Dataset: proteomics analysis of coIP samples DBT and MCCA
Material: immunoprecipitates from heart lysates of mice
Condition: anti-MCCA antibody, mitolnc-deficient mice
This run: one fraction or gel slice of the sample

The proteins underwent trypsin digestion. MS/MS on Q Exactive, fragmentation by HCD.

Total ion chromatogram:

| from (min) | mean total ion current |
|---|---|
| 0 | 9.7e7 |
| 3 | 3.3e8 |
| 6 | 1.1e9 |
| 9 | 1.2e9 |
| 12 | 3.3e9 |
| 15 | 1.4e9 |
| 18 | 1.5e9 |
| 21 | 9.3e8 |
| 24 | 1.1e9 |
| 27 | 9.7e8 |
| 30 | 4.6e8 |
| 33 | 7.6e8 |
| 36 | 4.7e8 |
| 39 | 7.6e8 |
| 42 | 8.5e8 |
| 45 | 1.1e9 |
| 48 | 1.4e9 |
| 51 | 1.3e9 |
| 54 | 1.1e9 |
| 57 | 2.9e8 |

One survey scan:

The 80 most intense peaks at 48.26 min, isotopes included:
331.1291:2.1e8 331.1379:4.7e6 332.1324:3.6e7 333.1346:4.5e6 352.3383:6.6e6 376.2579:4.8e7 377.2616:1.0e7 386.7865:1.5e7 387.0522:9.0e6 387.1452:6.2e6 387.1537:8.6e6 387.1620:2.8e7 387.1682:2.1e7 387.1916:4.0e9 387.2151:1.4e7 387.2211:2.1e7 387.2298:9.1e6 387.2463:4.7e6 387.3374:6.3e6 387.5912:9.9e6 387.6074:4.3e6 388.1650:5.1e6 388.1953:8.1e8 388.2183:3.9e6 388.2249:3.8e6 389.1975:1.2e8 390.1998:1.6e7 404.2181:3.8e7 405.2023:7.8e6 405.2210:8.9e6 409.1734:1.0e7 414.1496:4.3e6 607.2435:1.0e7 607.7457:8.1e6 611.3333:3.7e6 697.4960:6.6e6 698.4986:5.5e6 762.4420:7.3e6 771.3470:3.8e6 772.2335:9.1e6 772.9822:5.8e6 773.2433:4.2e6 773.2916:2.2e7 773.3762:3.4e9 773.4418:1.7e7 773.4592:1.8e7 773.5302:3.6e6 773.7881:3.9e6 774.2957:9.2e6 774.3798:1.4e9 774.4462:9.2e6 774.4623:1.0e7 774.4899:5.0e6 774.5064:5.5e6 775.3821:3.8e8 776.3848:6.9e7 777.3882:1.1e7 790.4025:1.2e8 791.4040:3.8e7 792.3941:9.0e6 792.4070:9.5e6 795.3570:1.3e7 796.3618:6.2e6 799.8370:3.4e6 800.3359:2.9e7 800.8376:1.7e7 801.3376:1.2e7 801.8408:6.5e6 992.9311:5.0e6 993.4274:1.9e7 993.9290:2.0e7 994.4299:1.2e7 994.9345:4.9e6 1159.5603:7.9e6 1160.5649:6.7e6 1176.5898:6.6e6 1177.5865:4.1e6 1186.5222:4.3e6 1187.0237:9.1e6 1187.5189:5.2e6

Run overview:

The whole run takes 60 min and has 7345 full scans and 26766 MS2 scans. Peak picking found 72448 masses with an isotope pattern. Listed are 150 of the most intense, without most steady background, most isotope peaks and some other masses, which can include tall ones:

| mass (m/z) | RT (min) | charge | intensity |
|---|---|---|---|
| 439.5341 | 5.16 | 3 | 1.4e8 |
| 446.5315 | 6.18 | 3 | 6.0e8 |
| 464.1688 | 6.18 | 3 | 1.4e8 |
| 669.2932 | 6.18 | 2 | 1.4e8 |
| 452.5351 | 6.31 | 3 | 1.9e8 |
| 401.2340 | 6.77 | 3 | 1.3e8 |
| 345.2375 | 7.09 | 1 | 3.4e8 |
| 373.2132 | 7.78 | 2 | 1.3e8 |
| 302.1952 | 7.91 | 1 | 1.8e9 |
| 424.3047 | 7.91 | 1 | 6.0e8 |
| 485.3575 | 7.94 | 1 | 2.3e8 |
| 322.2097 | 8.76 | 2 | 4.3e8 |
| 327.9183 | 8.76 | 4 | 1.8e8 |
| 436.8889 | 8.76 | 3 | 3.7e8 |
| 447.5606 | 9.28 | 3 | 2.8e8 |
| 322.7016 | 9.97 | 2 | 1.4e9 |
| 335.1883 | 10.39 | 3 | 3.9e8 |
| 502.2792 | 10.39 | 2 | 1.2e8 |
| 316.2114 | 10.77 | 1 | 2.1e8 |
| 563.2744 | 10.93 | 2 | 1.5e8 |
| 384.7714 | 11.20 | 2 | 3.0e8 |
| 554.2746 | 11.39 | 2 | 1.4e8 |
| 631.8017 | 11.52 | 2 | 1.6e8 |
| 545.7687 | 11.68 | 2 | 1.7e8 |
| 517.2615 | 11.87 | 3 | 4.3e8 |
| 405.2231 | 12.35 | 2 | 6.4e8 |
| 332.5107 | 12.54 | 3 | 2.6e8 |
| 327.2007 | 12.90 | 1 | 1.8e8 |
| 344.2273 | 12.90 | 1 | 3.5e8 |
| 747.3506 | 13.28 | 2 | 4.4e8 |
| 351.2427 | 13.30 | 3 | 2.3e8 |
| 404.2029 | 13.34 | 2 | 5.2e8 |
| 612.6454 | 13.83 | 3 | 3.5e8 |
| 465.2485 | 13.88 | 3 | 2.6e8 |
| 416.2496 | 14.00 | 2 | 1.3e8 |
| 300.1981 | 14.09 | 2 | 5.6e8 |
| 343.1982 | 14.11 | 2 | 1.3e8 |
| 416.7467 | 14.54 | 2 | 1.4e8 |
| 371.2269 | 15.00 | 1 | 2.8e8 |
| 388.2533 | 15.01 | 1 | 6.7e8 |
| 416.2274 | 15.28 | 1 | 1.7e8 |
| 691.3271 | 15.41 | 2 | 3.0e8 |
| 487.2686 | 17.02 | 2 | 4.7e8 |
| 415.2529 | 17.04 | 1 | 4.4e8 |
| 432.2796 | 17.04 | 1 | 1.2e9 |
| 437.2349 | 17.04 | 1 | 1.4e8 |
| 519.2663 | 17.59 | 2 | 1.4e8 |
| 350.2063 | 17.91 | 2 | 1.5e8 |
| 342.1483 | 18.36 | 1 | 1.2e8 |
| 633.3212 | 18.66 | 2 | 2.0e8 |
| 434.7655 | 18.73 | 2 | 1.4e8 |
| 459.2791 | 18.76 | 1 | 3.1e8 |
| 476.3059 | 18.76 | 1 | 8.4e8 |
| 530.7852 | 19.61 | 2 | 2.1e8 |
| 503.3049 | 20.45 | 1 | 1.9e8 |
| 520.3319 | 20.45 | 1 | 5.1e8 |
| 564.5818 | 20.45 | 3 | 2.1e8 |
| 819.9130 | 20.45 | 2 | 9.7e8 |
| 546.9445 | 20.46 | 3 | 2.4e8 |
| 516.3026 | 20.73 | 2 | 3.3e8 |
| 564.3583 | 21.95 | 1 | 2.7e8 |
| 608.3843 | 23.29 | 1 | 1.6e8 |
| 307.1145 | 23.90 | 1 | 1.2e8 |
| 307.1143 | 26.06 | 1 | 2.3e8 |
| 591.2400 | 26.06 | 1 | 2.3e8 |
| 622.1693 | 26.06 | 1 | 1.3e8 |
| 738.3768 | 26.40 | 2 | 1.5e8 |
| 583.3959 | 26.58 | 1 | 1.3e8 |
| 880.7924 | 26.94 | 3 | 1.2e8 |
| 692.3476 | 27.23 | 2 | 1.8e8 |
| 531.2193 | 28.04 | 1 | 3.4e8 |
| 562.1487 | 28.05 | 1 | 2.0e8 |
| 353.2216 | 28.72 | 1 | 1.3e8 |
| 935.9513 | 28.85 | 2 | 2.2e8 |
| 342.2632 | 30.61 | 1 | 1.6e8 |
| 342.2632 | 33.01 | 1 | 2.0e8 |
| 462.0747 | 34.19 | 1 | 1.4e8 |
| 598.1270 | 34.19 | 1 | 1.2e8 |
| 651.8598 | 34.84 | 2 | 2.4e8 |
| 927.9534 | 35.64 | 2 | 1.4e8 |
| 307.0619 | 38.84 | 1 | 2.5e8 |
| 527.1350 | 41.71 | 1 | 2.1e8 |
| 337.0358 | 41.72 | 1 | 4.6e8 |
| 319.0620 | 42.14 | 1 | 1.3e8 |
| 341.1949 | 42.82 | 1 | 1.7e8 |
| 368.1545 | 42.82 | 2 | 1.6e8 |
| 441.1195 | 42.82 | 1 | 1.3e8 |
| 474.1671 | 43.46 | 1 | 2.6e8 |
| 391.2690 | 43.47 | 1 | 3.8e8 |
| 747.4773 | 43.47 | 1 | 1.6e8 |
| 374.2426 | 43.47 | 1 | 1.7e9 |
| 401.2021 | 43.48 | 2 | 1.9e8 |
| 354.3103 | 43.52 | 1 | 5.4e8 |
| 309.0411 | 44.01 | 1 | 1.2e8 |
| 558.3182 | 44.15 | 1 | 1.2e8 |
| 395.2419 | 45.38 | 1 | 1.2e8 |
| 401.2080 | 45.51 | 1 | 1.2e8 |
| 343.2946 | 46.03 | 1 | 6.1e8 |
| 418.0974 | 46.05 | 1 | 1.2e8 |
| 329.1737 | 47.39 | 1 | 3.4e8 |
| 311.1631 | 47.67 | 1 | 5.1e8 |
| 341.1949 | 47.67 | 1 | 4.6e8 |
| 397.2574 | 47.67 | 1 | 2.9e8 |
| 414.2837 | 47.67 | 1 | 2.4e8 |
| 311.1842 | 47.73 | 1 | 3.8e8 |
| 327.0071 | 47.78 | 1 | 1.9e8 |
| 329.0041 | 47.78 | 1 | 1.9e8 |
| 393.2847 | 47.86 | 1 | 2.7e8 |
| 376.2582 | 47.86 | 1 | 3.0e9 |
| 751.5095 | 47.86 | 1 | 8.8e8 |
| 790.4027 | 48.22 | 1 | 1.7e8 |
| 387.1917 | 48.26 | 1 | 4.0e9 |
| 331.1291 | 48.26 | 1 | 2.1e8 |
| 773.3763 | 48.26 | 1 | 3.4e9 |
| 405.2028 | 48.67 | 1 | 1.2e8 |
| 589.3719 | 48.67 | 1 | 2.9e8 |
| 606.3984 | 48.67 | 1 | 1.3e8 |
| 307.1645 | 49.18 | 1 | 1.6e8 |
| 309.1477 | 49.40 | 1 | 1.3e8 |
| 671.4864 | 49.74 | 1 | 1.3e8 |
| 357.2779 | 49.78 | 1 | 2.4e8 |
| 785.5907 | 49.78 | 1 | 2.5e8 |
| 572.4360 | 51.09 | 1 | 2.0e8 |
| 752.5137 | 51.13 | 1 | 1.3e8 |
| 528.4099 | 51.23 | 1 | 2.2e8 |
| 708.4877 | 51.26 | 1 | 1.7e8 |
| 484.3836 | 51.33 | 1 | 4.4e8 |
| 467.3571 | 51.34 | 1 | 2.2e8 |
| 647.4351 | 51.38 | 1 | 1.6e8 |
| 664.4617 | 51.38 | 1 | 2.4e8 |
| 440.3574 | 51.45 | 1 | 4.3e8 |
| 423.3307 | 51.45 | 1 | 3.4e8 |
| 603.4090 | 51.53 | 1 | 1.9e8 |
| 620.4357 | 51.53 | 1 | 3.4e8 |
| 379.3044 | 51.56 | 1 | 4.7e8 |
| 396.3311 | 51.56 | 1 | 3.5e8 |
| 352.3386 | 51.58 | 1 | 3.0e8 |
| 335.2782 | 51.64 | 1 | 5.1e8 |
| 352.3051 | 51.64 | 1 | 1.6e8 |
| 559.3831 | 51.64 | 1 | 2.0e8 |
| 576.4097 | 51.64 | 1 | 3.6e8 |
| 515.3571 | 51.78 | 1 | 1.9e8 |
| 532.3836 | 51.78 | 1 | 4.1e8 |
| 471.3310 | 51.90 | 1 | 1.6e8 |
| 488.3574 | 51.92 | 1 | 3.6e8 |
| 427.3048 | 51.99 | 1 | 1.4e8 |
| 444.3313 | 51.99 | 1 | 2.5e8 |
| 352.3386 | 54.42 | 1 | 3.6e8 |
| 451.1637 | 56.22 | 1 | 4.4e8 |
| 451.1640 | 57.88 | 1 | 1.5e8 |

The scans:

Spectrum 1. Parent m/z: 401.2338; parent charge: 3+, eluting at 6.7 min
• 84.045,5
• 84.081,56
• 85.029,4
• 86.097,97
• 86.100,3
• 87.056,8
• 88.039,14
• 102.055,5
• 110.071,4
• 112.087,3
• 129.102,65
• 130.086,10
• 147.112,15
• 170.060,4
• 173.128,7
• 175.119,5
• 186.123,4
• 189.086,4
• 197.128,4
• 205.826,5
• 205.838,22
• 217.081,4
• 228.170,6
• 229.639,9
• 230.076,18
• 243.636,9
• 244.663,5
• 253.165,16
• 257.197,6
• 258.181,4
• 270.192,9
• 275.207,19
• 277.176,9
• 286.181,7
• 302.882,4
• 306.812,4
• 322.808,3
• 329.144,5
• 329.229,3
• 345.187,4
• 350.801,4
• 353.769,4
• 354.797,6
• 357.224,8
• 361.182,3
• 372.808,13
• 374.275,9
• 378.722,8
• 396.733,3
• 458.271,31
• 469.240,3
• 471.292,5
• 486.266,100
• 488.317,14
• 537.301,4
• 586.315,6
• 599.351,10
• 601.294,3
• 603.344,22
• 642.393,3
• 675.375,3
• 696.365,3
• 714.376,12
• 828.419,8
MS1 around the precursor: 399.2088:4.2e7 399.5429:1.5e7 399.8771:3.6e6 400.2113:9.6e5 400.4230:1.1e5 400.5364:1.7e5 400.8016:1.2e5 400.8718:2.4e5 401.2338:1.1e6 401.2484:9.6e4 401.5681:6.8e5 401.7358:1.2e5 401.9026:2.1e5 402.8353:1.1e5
Hits:
  LRSEIDNVKK [near certain]
Matched peaks: {"immonium E-H2O": 84.045, "immonium K-NH3": 84.081, "immonium L/I": 86.097, "immonium N": 87.056, "immonium D": 88.039, "immonium E": 102.055, "immonium R-NH3": 112.087, "y1-H2O": 129.102, "y1-NH3": 130.086, "y1": 147.112, "int. SE-CO": 189.086, "int. SE": 217.081, "int. VK": 228.170, "int. DN": 230.076, "b4++": 243.636, "y4++": 244.663, "b2-NH3": 253.165, "y2-H2O": 257.197, "y2-NH3": 258.181, "b2": 270.192, "y2": 275.207, "int. DNV": 329.144, "a3": 329.229, "b3": 357.224, "y3": 374.275, "a4": 458.271, "b4-NH3": 469.240, "y4-NH3": 471.292, "b4": 486.266, "y4": 488.317, "y5-NH3": 586.315, "b5": 599.351, "y5": 603.344, "b6-H2O": 696.365, "b6": 714.376, "b7": 828.419}

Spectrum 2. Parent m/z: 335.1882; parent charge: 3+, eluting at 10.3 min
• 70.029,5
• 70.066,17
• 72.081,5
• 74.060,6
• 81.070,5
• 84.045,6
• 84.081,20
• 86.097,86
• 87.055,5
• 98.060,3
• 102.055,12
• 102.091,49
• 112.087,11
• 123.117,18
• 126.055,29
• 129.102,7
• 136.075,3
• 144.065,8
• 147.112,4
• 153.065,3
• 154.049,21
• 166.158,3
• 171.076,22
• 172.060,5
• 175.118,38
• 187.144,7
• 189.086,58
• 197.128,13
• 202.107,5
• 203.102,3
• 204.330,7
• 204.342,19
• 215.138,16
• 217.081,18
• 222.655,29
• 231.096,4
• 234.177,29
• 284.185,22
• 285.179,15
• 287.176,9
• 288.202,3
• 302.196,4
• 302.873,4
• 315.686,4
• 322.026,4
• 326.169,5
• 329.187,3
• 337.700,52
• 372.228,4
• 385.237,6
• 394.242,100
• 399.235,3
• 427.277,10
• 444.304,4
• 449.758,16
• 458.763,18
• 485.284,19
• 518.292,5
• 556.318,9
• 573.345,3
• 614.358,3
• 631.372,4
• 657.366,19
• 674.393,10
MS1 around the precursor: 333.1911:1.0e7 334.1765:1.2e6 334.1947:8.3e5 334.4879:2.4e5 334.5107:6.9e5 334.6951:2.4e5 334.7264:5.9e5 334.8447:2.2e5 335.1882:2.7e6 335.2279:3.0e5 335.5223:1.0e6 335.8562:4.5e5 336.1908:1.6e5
Hits:
  SEITELRR [near certain]
Matched peaks: {"immonium T": 74.060, "immonium E-H2O": 84.045, "immonium L/I": 86.097, "immonium E": 102.055, "immonium R-NH3": 112.087, "y1": 175.118, "int. IT-CO": 187.144, "a2": 189.086, "int. IT-H2O": 197.128, "int. TE-CO": 203.102, "int. IT": 215.138, "b2": 217.081, "y3++": 222.655, "int. TE": 231.096, "y4++": 287.176, "p-H2O+++": 329.187, "y5++": 337.700, "y6-H2O++": 385.237, "y6++": 394.242, "int. ELR": 399.235, "y3-NH3": 427.277, "y3": 444.304, "y7-H2O++": 449.758, "y7++": 458.763, "y4-NH3": 556.318, "y4": 573.345, "y5-NH3": 657.366, "y5": 674.393}

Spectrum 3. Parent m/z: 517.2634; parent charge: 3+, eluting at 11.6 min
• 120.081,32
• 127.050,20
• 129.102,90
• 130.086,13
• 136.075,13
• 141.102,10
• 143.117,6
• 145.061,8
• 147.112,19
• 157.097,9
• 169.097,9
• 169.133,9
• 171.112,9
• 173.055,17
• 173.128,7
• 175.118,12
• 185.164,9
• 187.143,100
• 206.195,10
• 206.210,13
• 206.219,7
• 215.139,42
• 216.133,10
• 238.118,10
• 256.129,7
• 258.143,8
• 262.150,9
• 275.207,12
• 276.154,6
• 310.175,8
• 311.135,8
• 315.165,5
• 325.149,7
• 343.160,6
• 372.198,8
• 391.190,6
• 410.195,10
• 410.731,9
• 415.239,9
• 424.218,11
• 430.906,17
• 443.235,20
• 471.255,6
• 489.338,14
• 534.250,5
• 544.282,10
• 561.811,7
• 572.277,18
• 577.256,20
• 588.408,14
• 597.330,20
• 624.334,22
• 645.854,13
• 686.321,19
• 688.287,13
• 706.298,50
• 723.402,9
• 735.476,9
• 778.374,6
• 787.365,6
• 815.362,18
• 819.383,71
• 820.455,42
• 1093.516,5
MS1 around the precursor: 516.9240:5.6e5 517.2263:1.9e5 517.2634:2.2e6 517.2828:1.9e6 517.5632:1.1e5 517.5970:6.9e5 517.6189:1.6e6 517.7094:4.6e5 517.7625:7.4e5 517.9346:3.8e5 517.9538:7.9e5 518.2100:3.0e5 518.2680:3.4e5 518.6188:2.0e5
Hits:
  GDSPASSKPVSINYK [very likely]
Matched peaks: {"y1-H2O": 129.102, "y1-NH3": 130.086, "immonium Y": 136.075, "a2": 145.061, "y1": 147.112, "b2": 173.055, "int. SPA-H2O": 238.118, "int. SPA": 256.129, "y2": 310.175, "int. SIN": 315.165, "int. SPAS": 343.160, "y7++": 410.731, "y3": 424.218, "y12+++": 430.906, "int. PASSK": 471.255, "y10++": 561.811, "y11++": 597.330, "y5": 624.334, "y12++": 645.854, "y6": 723.402, "y7": 820.455}
Probable co-eluting peptide: RTNAENEFVTIKK/3 at m/z 517.28, with y2 275.207, b3 372.198, b4 443.235, y4 489.338, b5 572.277, y5 588.408, b6 686.321, y6 735.476, b7 815.362

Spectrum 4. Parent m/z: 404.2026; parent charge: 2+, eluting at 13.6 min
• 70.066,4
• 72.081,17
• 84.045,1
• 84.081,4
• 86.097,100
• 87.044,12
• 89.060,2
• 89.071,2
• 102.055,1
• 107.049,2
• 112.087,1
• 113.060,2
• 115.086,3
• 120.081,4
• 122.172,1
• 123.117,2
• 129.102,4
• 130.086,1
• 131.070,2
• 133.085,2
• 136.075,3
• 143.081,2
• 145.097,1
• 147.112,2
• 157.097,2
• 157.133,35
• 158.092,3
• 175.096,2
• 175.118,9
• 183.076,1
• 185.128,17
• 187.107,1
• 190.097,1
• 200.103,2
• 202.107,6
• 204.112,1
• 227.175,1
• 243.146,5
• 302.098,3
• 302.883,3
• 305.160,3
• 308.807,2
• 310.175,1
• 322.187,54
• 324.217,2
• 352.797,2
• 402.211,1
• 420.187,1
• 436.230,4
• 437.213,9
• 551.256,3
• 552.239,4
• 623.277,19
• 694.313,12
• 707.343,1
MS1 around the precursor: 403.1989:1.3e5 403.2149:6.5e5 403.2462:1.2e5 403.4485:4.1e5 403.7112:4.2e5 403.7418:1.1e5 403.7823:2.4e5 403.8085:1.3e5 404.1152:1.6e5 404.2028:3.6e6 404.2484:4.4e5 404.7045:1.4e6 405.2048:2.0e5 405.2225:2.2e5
Hits:
  LAADDFR [near certain]
Matched peaks: {"immonium L/I": 86.097, "immonium R-NH3": 112.087, "int. AA-CO": 115.086, "immonium F": 120.081, "int. AA": 143.081, "a2": 157.133, "y1-NH3": 158.092, "y1": 175.118, "b2": 185.128, "int. ADD": 302.098, "y2-NH3": 305.160, "y2": 322.187, "y3-NH3": 420.187, "y3": 437.213, "y4": 552.239, "y5": 623.277, "y6": 694.313}

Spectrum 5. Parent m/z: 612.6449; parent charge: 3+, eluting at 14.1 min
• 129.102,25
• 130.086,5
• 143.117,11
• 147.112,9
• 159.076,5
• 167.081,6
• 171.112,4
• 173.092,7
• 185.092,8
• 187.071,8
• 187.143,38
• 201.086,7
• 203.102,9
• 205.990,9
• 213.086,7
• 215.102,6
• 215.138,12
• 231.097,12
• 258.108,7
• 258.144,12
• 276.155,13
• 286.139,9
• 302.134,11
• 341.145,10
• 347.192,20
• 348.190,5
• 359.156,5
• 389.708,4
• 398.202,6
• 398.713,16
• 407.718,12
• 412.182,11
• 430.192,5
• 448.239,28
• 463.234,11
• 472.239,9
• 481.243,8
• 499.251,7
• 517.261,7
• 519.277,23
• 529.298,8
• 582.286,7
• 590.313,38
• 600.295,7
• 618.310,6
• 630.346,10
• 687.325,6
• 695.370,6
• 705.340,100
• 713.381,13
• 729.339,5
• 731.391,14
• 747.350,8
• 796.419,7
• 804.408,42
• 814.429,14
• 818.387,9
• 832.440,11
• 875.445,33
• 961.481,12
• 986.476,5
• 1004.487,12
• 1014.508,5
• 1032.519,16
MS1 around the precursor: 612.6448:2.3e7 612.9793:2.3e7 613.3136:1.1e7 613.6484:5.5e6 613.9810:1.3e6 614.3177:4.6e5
Hits:
  TLKGETTTEAVDAATAEK [near certain]
Matched peaks: {"y1-H2O": 129.102, "y1-NH3": 130.086, "int. AV-CO": 143.117, "y1": 147.112, "int. GE-CO": 159.076, "int. AV": 171.112, "int. AT": 173.092, "int. TT-H2O": 185.092, "int. GE": 187.071, "a2": 187.143, "int. EA": 201.086, "int. TT": 203.102, "int. ET-H2O": 213.086, "int. VD": 215.102, "b2": 215.138, "int. ET": 231.097, "int. DAA": 258.108, "y2-H2O": 258.144, "y2": 276.155, "int. AVD": 286.139, "int. TEA": 302.134, "y3": 347.192, "int. DAAT": 359.156, "b8-H2O++": 407.718, "y4": 448.239, "b9-H2O++": 472.239, "b9++": 481.243, "y5": 519.277, "b5": 529.298, "y6": 590.313, "b6": 630.346, "y7-H2O": 687.325, "y7": 705.340, "b7-H2O": 713.381, "b7": 731.391, "y15++": 747.350, "y8": 804.408, "b8-H2O": 814.429, "b8": 832.440, "y9": 875.445, "b9": 961.481, "y10-H2O": 986.476, "y10": 1004.487, "b10-H2O": 1014.508, "b10": 1032.519}

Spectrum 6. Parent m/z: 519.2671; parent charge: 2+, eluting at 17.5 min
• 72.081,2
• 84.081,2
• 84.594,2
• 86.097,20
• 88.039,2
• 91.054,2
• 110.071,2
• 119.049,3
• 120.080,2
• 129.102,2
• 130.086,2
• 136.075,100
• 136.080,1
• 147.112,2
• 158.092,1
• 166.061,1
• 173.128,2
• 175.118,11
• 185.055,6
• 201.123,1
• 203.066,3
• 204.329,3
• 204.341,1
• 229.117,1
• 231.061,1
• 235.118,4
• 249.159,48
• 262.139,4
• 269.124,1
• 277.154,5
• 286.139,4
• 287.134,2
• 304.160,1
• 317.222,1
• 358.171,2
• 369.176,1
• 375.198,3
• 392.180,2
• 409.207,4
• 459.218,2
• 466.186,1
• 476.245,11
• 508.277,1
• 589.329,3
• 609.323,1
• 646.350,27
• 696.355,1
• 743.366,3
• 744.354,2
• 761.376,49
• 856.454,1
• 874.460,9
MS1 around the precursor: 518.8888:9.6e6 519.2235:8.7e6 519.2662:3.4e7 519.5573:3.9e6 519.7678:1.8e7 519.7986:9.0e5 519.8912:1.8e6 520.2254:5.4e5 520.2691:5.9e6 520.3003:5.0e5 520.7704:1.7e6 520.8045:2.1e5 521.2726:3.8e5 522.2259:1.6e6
Hits:
  YLDGLTAER [near certain]
Matched peaks: {"immonium L/I": 86.097, "immonium D": 88.039, "immonium Y": 136.075, "y1-NH3": 158.092, "y1": 175.118, "int. LD-CO": 201.123, "int. LD": 229.117, "a2": 249.159, "b2": 277.154, "int. LDG": 286.139, "y2-NH3": 287.134, "y2": 304.160, "y3-NH3": 358.171, "y3": 375.198, "b3": 392.180, "y4-NH3": 459.218, "y4": 476.245, "y5": 589.329, "y6": 646.350, "y7-H2O": 743.366, "y7-NH3": 744.354, "y7": 761.376, "y8-H2O": 856.454, "y8": 874.460}
Probable co-eluting peptide: DDPHAC[+57.0215]YSTVFDK/3 at m/z 518.89, with y1 147.112, b2 231.061, y2 262.139, y3 409.207, y4 508.277, y5 609.323, y6 696.355

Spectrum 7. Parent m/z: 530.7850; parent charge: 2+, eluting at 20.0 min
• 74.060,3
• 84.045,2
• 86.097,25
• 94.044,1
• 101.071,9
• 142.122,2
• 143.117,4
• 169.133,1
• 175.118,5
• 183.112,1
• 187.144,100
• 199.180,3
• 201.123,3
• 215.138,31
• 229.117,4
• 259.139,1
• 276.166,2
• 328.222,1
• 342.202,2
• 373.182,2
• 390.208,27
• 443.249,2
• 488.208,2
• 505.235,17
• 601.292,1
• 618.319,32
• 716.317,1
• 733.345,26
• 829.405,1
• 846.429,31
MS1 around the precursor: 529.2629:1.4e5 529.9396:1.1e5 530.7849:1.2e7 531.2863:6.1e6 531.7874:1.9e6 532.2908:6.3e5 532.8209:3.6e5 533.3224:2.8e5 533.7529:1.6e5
Hits:
  TLLDIDNTR [near certain]
Matched peaks: {"a1": 74.060, "immonium L/I": 86.097, "y1": 175.118, "a2": 187.144, "int. LD-CO": 201.123, "b2": 215.138, "int. LD": 229.117, "y2-NH3": 259.139, "y2": 276.166, "b3": 328.222, "int. LLD": 342.202, "y3-NH3": 373.182, "y3": 390.208, "b4": 443.249, "y4-NH3": 488.208, "y4": 505.235, "y5-NH3": 601.292, "y5": 618.319, "y6-NH3": 716.317, "y6": 733.345, "y7-NH3": 829.405, "y7": 846.429}

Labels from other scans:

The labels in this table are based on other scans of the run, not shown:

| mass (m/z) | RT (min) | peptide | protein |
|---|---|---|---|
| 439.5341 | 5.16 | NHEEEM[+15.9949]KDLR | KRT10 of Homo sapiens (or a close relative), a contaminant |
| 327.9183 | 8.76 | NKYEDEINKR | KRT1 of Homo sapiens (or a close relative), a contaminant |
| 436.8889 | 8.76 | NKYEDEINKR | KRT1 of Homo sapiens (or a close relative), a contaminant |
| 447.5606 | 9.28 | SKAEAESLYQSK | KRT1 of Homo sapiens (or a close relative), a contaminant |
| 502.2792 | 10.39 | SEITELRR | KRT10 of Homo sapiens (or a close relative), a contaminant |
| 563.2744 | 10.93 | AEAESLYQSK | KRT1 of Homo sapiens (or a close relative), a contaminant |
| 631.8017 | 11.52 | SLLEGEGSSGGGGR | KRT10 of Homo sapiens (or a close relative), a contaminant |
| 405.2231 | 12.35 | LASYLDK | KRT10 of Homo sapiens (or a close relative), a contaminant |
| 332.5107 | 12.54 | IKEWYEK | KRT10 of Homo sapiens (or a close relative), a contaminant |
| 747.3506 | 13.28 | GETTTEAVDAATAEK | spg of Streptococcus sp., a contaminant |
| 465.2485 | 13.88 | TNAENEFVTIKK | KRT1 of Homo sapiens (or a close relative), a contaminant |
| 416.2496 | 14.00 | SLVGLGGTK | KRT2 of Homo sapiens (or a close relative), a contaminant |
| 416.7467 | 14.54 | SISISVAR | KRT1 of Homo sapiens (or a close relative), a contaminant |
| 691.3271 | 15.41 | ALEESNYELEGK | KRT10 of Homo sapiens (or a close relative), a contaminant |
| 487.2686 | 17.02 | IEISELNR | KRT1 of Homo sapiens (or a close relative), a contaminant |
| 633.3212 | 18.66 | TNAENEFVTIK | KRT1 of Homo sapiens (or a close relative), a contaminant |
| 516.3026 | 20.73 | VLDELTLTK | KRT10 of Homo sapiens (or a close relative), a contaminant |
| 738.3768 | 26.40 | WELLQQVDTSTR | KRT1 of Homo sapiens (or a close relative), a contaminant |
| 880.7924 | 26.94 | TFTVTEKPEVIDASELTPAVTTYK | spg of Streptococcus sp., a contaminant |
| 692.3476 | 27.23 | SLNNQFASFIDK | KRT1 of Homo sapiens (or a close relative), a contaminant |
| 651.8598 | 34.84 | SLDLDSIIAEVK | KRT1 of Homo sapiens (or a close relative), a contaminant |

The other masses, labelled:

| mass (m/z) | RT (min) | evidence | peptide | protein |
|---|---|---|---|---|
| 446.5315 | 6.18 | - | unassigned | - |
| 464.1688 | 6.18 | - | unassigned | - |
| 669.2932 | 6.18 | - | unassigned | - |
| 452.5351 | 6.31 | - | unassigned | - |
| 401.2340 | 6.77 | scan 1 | LRSEIDNVKK | KRT1 of Homo sapiens (or a close relative), a contaminant |
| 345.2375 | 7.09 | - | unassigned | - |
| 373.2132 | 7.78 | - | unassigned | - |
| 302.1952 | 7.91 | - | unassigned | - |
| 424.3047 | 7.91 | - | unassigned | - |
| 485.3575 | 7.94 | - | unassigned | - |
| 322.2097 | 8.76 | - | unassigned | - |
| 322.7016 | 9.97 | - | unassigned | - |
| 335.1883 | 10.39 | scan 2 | SEITELRR | KRT10 of Homo sapiens (or a close relative), a contaminant |
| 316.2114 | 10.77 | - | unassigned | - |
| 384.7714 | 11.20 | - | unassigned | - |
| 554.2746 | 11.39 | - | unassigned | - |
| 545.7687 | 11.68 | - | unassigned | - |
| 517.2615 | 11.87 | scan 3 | GDSPASSKPVSINYK | Fn1 |
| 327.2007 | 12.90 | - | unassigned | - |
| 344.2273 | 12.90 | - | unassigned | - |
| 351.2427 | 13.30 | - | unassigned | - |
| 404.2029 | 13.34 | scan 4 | LAADDFR | - |
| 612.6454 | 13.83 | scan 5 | TLKGETTTEAVDAATAEK | spg of Streptococcus sp., a contaminant |
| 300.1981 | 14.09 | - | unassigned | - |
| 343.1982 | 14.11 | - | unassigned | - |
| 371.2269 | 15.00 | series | probably a PEG-type polymer or detergent, in a series 44.026 Da apart in neutral mass | - |
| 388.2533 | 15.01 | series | probably a PEG-type polymer or detergent, in a series 44.026 Da apart in neutral mass | - |
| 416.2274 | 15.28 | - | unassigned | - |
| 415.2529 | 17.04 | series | probably a PEG-type polymer or detergent, in a series 44.026 Da apart in neutral mass | - |
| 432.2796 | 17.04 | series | probably a PEG-type polymer or detergent, in a series 44.026 Da apart in neutral mass | - |
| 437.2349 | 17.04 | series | probably a PEG-type polymer or detergent, in a series 44.026 Da apart in neutral mass | - |
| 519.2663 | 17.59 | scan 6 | YLDGLTAER | KRT2 of Homo sapiens (or a close relative), a contaminant |
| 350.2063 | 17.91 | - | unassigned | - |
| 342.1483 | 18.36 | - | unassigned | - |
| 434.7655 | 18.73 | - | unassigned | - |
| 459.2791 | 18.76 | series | probably a PEG-type polymer or detergent, in a series 44.026 Da apart in neutral mass | - |
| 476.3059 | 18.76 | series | probably a PEG-type polymer or detergent, in a series 44.026 Da apart in neutral mass | - |
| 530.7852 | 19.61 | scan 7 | TLLDIDNTR | KRT9 of Homo sapiens (or a close relative), a contaminant |
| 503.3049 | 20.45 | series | probably a PEG-type polymer or detergent, in a series 44.026 Da apart in neutral mass | - |
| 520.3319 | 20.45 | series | probably a PEG-type polymer or detergent, in a series 44.026 Da apart in neutral mass | - |
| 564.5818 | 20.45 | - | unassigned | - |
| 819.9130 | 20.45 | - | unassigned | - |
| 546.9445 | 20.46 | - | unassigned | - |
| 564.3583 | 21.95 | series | probably a PEG-type polymer or detergent, in a series 44.026 Da apart in neutral mass | - |
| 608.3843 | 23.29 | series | probably a PEG-type polymer or detergent, in a series 44.026 Da apart in neutral mass | - |
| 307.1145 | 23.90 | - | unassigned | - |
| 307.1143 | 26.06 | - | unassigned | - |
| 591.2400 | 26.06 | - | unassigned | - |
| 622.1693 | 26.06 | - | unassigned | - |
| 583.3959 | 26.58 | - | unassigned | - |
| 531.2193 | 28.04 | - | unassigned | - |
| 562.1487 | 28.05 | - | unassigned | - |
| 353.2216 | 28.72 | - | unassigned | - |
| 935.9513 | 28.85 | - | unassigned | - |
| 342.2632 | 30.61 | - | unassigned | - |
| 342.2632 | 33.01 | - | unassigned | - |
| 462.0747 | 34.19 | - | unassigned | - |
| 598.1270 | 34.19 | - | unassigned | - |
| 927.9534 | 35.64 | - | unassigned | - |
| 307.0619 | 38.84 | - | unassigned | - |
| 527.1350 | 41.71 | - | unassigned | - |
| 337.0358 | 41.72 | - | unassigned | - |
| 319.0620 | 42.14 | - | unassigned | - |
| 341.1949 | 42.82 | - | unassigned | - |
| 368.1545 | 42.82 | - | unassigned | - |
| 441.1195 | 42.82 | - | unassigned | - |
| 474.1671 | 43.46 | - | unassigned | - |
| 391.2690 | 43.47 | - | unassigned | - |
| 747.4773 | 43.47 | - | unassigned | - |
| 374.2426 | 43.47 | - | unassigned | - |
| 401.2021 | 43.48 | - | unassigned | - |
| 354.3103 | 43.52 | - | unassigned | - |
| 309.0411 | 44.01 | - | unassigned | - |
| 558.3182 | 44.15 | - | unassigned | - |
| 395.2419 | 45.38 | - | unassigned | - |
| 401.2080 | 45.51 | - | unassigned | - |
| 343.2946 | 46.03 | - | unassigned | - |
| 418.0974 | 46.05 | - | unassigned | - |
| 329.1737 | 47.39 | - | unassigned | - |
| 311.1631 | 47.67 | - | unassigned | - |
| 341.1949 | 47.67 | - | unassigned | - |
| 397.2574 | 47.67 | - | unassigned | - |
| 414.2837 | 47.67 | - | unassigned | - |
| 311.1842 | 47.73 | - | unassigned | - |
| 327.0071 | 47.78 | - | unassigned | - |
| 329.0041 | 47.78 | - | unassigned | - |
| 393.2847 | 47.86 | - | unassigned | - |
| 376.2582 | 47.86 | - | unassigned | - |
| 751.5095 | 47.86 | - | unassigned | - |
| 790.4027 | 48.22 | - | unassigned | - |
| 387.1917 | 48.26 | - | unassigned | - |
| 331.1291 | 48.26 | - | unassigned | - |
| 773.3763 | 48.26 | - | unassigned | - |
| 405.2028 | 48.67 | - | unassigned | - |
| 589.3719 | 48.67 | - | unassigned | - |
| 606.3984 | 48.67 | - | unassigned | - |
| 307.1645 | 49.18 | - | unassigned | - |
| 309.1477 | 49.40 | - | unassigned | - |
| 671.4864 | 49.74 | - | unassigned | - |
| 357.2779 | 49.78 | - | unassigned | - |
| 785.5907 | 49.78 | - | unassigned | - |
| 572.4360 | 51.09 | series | probably a PEG-type polymer or detergent, in a series 44.026 Da apart in neutral mass | - |
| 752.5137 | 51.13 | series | probably a PEG-type polymer or detergent, in a series 44.026 Da apart in neutral mass | - |
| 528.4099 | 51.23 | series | probably a PEG-type polymer or detergent, in a series 44.026 Da apart in neutral mass | - |
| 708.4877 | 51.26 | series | probably a PEG-type polymer or detergent, in a series 44.026 Da apart in neutral mass | - |
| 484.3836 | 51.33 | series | probably a PEG-type polymer or detergent, in a series 44.026 Da apart in neutral mass | - |
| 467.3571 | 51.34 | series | probably a PEG-type polymer or detergent, in a series 44.026 Da apart in neutral mass | - |
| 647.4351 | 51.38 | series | probably a PEG-type polymer or detergent, in a series 44.026 Da apart in neutral mass | - |
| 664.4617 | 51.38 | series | probably a PEG-type polymer or detergent, in a series 44.026 Da apart in neutral mass | - |
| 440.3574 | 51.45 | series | probably a PEG-type polymer or detergent, in a series 44.026 Da apart in neutral mass | - |
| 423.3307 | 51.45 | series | probably a PEG-type polymer or detergent, in a series 44.026 Da apart in neutral mass | - |
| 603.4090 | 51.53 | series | probably a PEG-type polymer or detergent, in a series 44.026 Da apart in neutral mass | - |
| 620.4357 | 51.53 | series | probably a PEG-type polymer or detergent, in a series 44.026 Da apart in neutral mass | - |
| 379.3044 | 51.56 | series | probably a PEG-type polymer or detergent, in a series 44.026 Da apart in neutral mass | - |
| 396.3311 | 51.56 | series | probably a PEG-type polymer or detergent, in a series 44.026 Da apart in neutral mass | - |
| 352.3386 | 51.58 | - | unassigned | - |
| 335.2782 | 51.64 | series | probably a PEG-type polymer or detergent, in a series 44.026 Da apart in neutral mass | - |
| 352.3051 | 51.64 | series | probably a PEG-type polymer or detergent, in a series 44.026 Da apart in neutral mass | - |
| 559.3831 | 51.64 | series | probably a PEG-type polymer or detergent, in a series 44.026 Da apart in neutral mass | - |
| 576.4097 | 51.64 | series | probably a PEG-type polymer or detergent, in a series 44.026 Da apart in neutral mass | - |
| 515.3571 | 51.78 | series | probably a PEG-type polymer or detergent, in a series 44.026 Da apart in neutral mass | - |
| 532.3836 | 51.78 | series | probably a PEG-type polymer or detergent, in a series 44.026 Da apart in neutral mass | - |
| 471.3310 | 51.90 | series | probably a PEG-type polymer or detergent, in a series 44.026 Da apart in neutral mass | - |
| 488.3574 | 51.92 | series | probably a PEG-type polymer or detergent, in a series 44.026 Da apart in neutral mass | - |
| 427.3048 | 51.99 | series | probably a PEG-type polymer or detergent, in a series 44.026 Da apart in neutral mass | - |
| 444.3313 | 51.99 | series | probably a PEG-type polymer or detergent, in a series 44.026 Da apart in neutral mass | - |
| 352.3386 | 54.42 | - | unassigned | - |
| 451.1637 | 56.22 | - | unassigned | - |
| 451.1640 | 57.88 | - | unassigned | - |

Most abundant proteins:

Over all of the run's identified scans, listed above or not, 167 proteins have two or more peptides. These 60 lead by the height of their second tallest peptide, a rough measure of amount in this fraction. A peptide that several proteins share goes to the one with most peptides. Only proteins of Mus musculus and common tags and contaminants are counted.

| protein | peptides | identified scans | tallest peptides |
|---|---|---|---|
| Keratin, type II cytoskeletal 1 (KRT1, P04264, Homo sapiens), a common contaminant | 69 | 315 | 4.8e8 4.7e8 4.7e8 |
| Keratin, type I cytoskeletal 10 (KRT10, P13645, Homo sapiens), a common contaminant | 46 | 150 | 6.4e8 3.9e8 3.3e8 |
| Immunoglobulin G-binding protein G (spg, P06654, Streptococcus sp.), a common contaminant | 30 | 110 | 4.4e8 3.5e8 1.2e8 |
| Keratin, type II cytoskeletal 2 epidermal (KRT2, P35908, Homo sapiens), a common contaminant | 55 | 139 | 2.3e8 1.4e8 1.3e8 |
| Myosin-6 (Myh6, Q02566) | 158 | 469 | 1.1e8 9.8e7 9.0e7 |
| Keratin, type I cytoskeletal 9 (KRT9, P35527, Homo sapiens), a common contaminant | 44 | 140 | 2.1e8 9.5e7 9.4e7 |
| Albumin (ALB, P02769, Bos taurus), a common contaminant | 43 | 101 | 9.1e7 7.7e7 5.9e7 |
| Collagen alpha-1(III) chain (Col3a1, P08121) | 27 | 38 | 1.1e8 6.3e7 4.5e7 |
| Trypsin (P00761, Sus scrofa), a common contaminant | 8 | 68 | 4.0e9 5.1e7 1.7e7 |
| Methylcrotonoyl-CoA carboxylase subunit alpha, mitochondrial (Mccc1, Q99MR8) | 43 | 111 | 4.7e7 3.9e7 2.9e7 |
| Collagen alpha-1(IV) chain (Col4a1, P02463) | 12 | 20 | 3.7e7 3.7e7 2.4e7 |
| Collagen alpha-1(I) chain (Col1a1, P11087) | 24 | 39 | 5.6e7 3.6e7 3.5e7 |
| Basement membrane-specific heparan sulfate proteoglycan core protein (Hspg2, Q05793) | 133 | 250 | 5.2e7 3.5e7 3.0e7 |
| Keratin, type I cytoskeletal 14 (KRT14, P02533, Homo sapiens), a common contaminant | 32 | 58 | 3.4e7 3.1e7 3.0e7 |
| Titin (Ttn, A2ASS6) | 1169 | 1610 | 4.4e7 3.0e7 2.9e7 |
| Laminin subunit alpha-2 (Lama2, Q60675) | 97 | 155 | 4.5e7 2.8e7 2.4e7 |
| Keratin, type II cytoskeletal 5 (KRT5, P13647, Homo sapiens), a common contaminant | 30 | 50 | 2.8e7 2.5e7 2.0e7 |
| Collagen alpha-2(IV) chain (Col4a2, P08122) | 18 | 34 | 2.7e7 2.5e7 2.1e7 |
| Collagen alpha-2(I) chain (Col1a2, Q01149) | 24 | 30 | 1.9e7 1.9e7 1.5e7 |
| Laminin subunit gamma-1 (Lamc1, P02468) | 48 | 69 | 2.4e7 1.8e7 1.7e7 |
| Beta-casein (CSN2, P02666, Bos taurus), a common contaminant | 4 | 4 | 1.8e7 1.5e7 4.2e6 |
| ATP synthase F(1) complex subunit alpha, mitochondrial (Atp5f1a, Q03265) | 21 | 27 | 1.7e7 1.3e7 1.0e7 |
| Collagen alpha-2(VI) chain (Col6a2, Q02788) | 18 | 23 | 1.6e7 1.3e7 1.2e7 |
| ADP/ATP translocase 1 (Slc25a4, P48962) | 18 | 22 | 2.6e7 1.3e7 1.3e7 |
| trypsin (Try10, Q792Z1) | 3 | 10 | 1.4e7 1.3e7 2.6e6 |
| Collagen alpha-1(VI) chain (Col6a1, Q04857) | 21 | 28 | 1.3e7 1.2e7 9.2e6 |
| Actin, cytoplasmic 2 (Actg1, P63260) (or a close relative) | 10 | 16 | 1.8e7 1.2e7 9.4e6 |
| Keratin, type II cytoskeletal 6A (KRT6A, P02538, Homo sapiens), a common contaminant | 13 | 16 | 9.3e6 9.2e6 5.7e6 |
| Myosin-9 (Myh9, Q8VDD5) | 60 | 80 | 1.3e7 8.6e6 6.4e6 |
| Trifunctional enzyme subunit alpha, mitochondrial (Hadha, Q8BMS1) | 21 | 27 | 8.8e6 8.6e6 8.1e6 |
| Spectrin alpha chain, non-erythrocytic 1 (Sptan1, P16546) | 73 | 86 | 3.0e7 8.4e6 6.2e6 |
| Collagen alpha-1(XV) chain (Col15a1, O35206) | 14 | 17 | 1.0e7 8.3e6 6.3e6 |
| Desmoplakin (Dsp, E9Q557) | 98 | 113 | 8.5e6 8.1e6 7.1e6 |
| Laminin subunit beta-2 (Lamb2, Q61292) | 45 | 64 | 8.2e6 7.9e6 7.8e6 |
| Actin, alpha cardiac muscle 1 (Actc1, P68033) (or a close relative) | 5 | 6 | 1.1e7 7.4e6 2.8e6 |
| Lysozyme C-1 (Lyz1, P17897) (or a close relative) | 2 | 3 | 1.3e7 7.4e6 |
| Fibrillin-1 (Fbn1, Q61554) | 35 | 42 | 1.1e7 6.9e6 6.1e6 |
| Sarcoplasmic/endoplasmic reticulum calcium ATPase 2 (Atp2a2, O55143) | 32 | 44 | 7.0e6 6.8e6 6.7e6 |
| Hornerin (HRNR, Q86YZ3, Homo sapiens), a common contaminant | 16 | 25 | 6.3e7 6.7e6 4.1e6 |
| Obscurin (Obscn, A2AAJ9) | 68 | 73 | 7.8e6 6.5e6 4.2e6 |
| Plectin (Plec, Q9QXS1) | 111 | 118 | 1.0e7 6.3e6 5.7e6 |
| Immunoglobulin heavy constant gamma 2A (Ighg2a, P01865) (or a close relative) | 8 | 10 | 9.0e6 6.2e6 3.8e6 |
| 3-ketoacyl-CoA thiolase, mitochondrial (Acaa2, Q8BWT1) | 11 | 12 | 6.2e6 5.9e6 5.3e6 |
| Fibronectin (Fn1, P11276) | 33 | 36 | 4.3e8 5.8e6 4.6e6 |
| Spectrin beta chain, non-erythrocytic 1 (Sptbn1, Q62261) | 47 | 53 | 6.3e6 5.7e6 4.7e6 |
| Alpha-2-macroglobulin (A2M, Q7SIH1, Bos taurus), a common contaminant | 34 | 39 | 6.6e6 5.7e6 5.6e6 |
| Laminin subunit beta-1 (Lamb1, P02469) | 27 | 30 | 7.2e6 5.6e6 4.6e6 |
| Ubiquitin-ribosomal protein eS31 fusion protein (Rps27a, P62983) (or a close relative) | 4 | 6 | 9.1e6 5.3e6 1.5e6 |
| Alpha-S1-casein (CSN1S1, P02662, Bos taurus), a common contaminant | 5 | 8 | 7.8e6 5.2e6 3.7e6 |
| Myosin-11 (Myh11, O08638) | 49 | 54 | 5.1e6 5.0e6 4.9e6 |
| Collagen, type VI, alpha 3 (Col6a3, J3QQ16) | 56 | 62 | 1.0e7 4.9e6 4.5e6 |
| Heterogeneous nuclear ribonucleoprotein U (Hnrnpu, Q8VEK3) | 7 | 9 | 5.2e6 4.9e6 2.2e6 |
| Ryanodine receptor 2 (Ryr2, E9Q401) | 76 | 85 | 4.8e6 4.5e6 3.9e6 |
| Serotransferrin (TF, Q29443, Bos taurus), a common contaminant | 7 | 7 | 1.1e7 4.5e6 3.7e6 |
| Cytoplasmic dynein 1 heavy chain 1 (Dync1h1, Q9JHU4) | 53 | 56 | 4.4e6 4.4e6 3.4e6 |
| Keratin, type I cytoskeletal 16 (KRT16, P08779, Homo sapiens), a common contaminant | 13 | 20 | 5.9e6 4.2e6 3.2e6 |
| Methylcrotonoyl-CoA carboxylase beta chain, mitochondrial (Mccc2, Q3ULD5) | 15 | 18 | 6.4e6 4.2e6 4.0e6 |
| Filamin-C (Flnc, Q8VHX6) | 50 | 55 | 4.9e6 4.1e6 4.1e6 |
| Myomesin 2 (Myom2, Q14BI5) | 40 | 44 | 4.2e6 4.0e6 3.3e6 |
| Basement membrane-specific heparan sulfate proteoglycan core protein (Hspg2, E9PZ16) | 6 | 10 | 9.4e6 4.0e6 2.6e6 |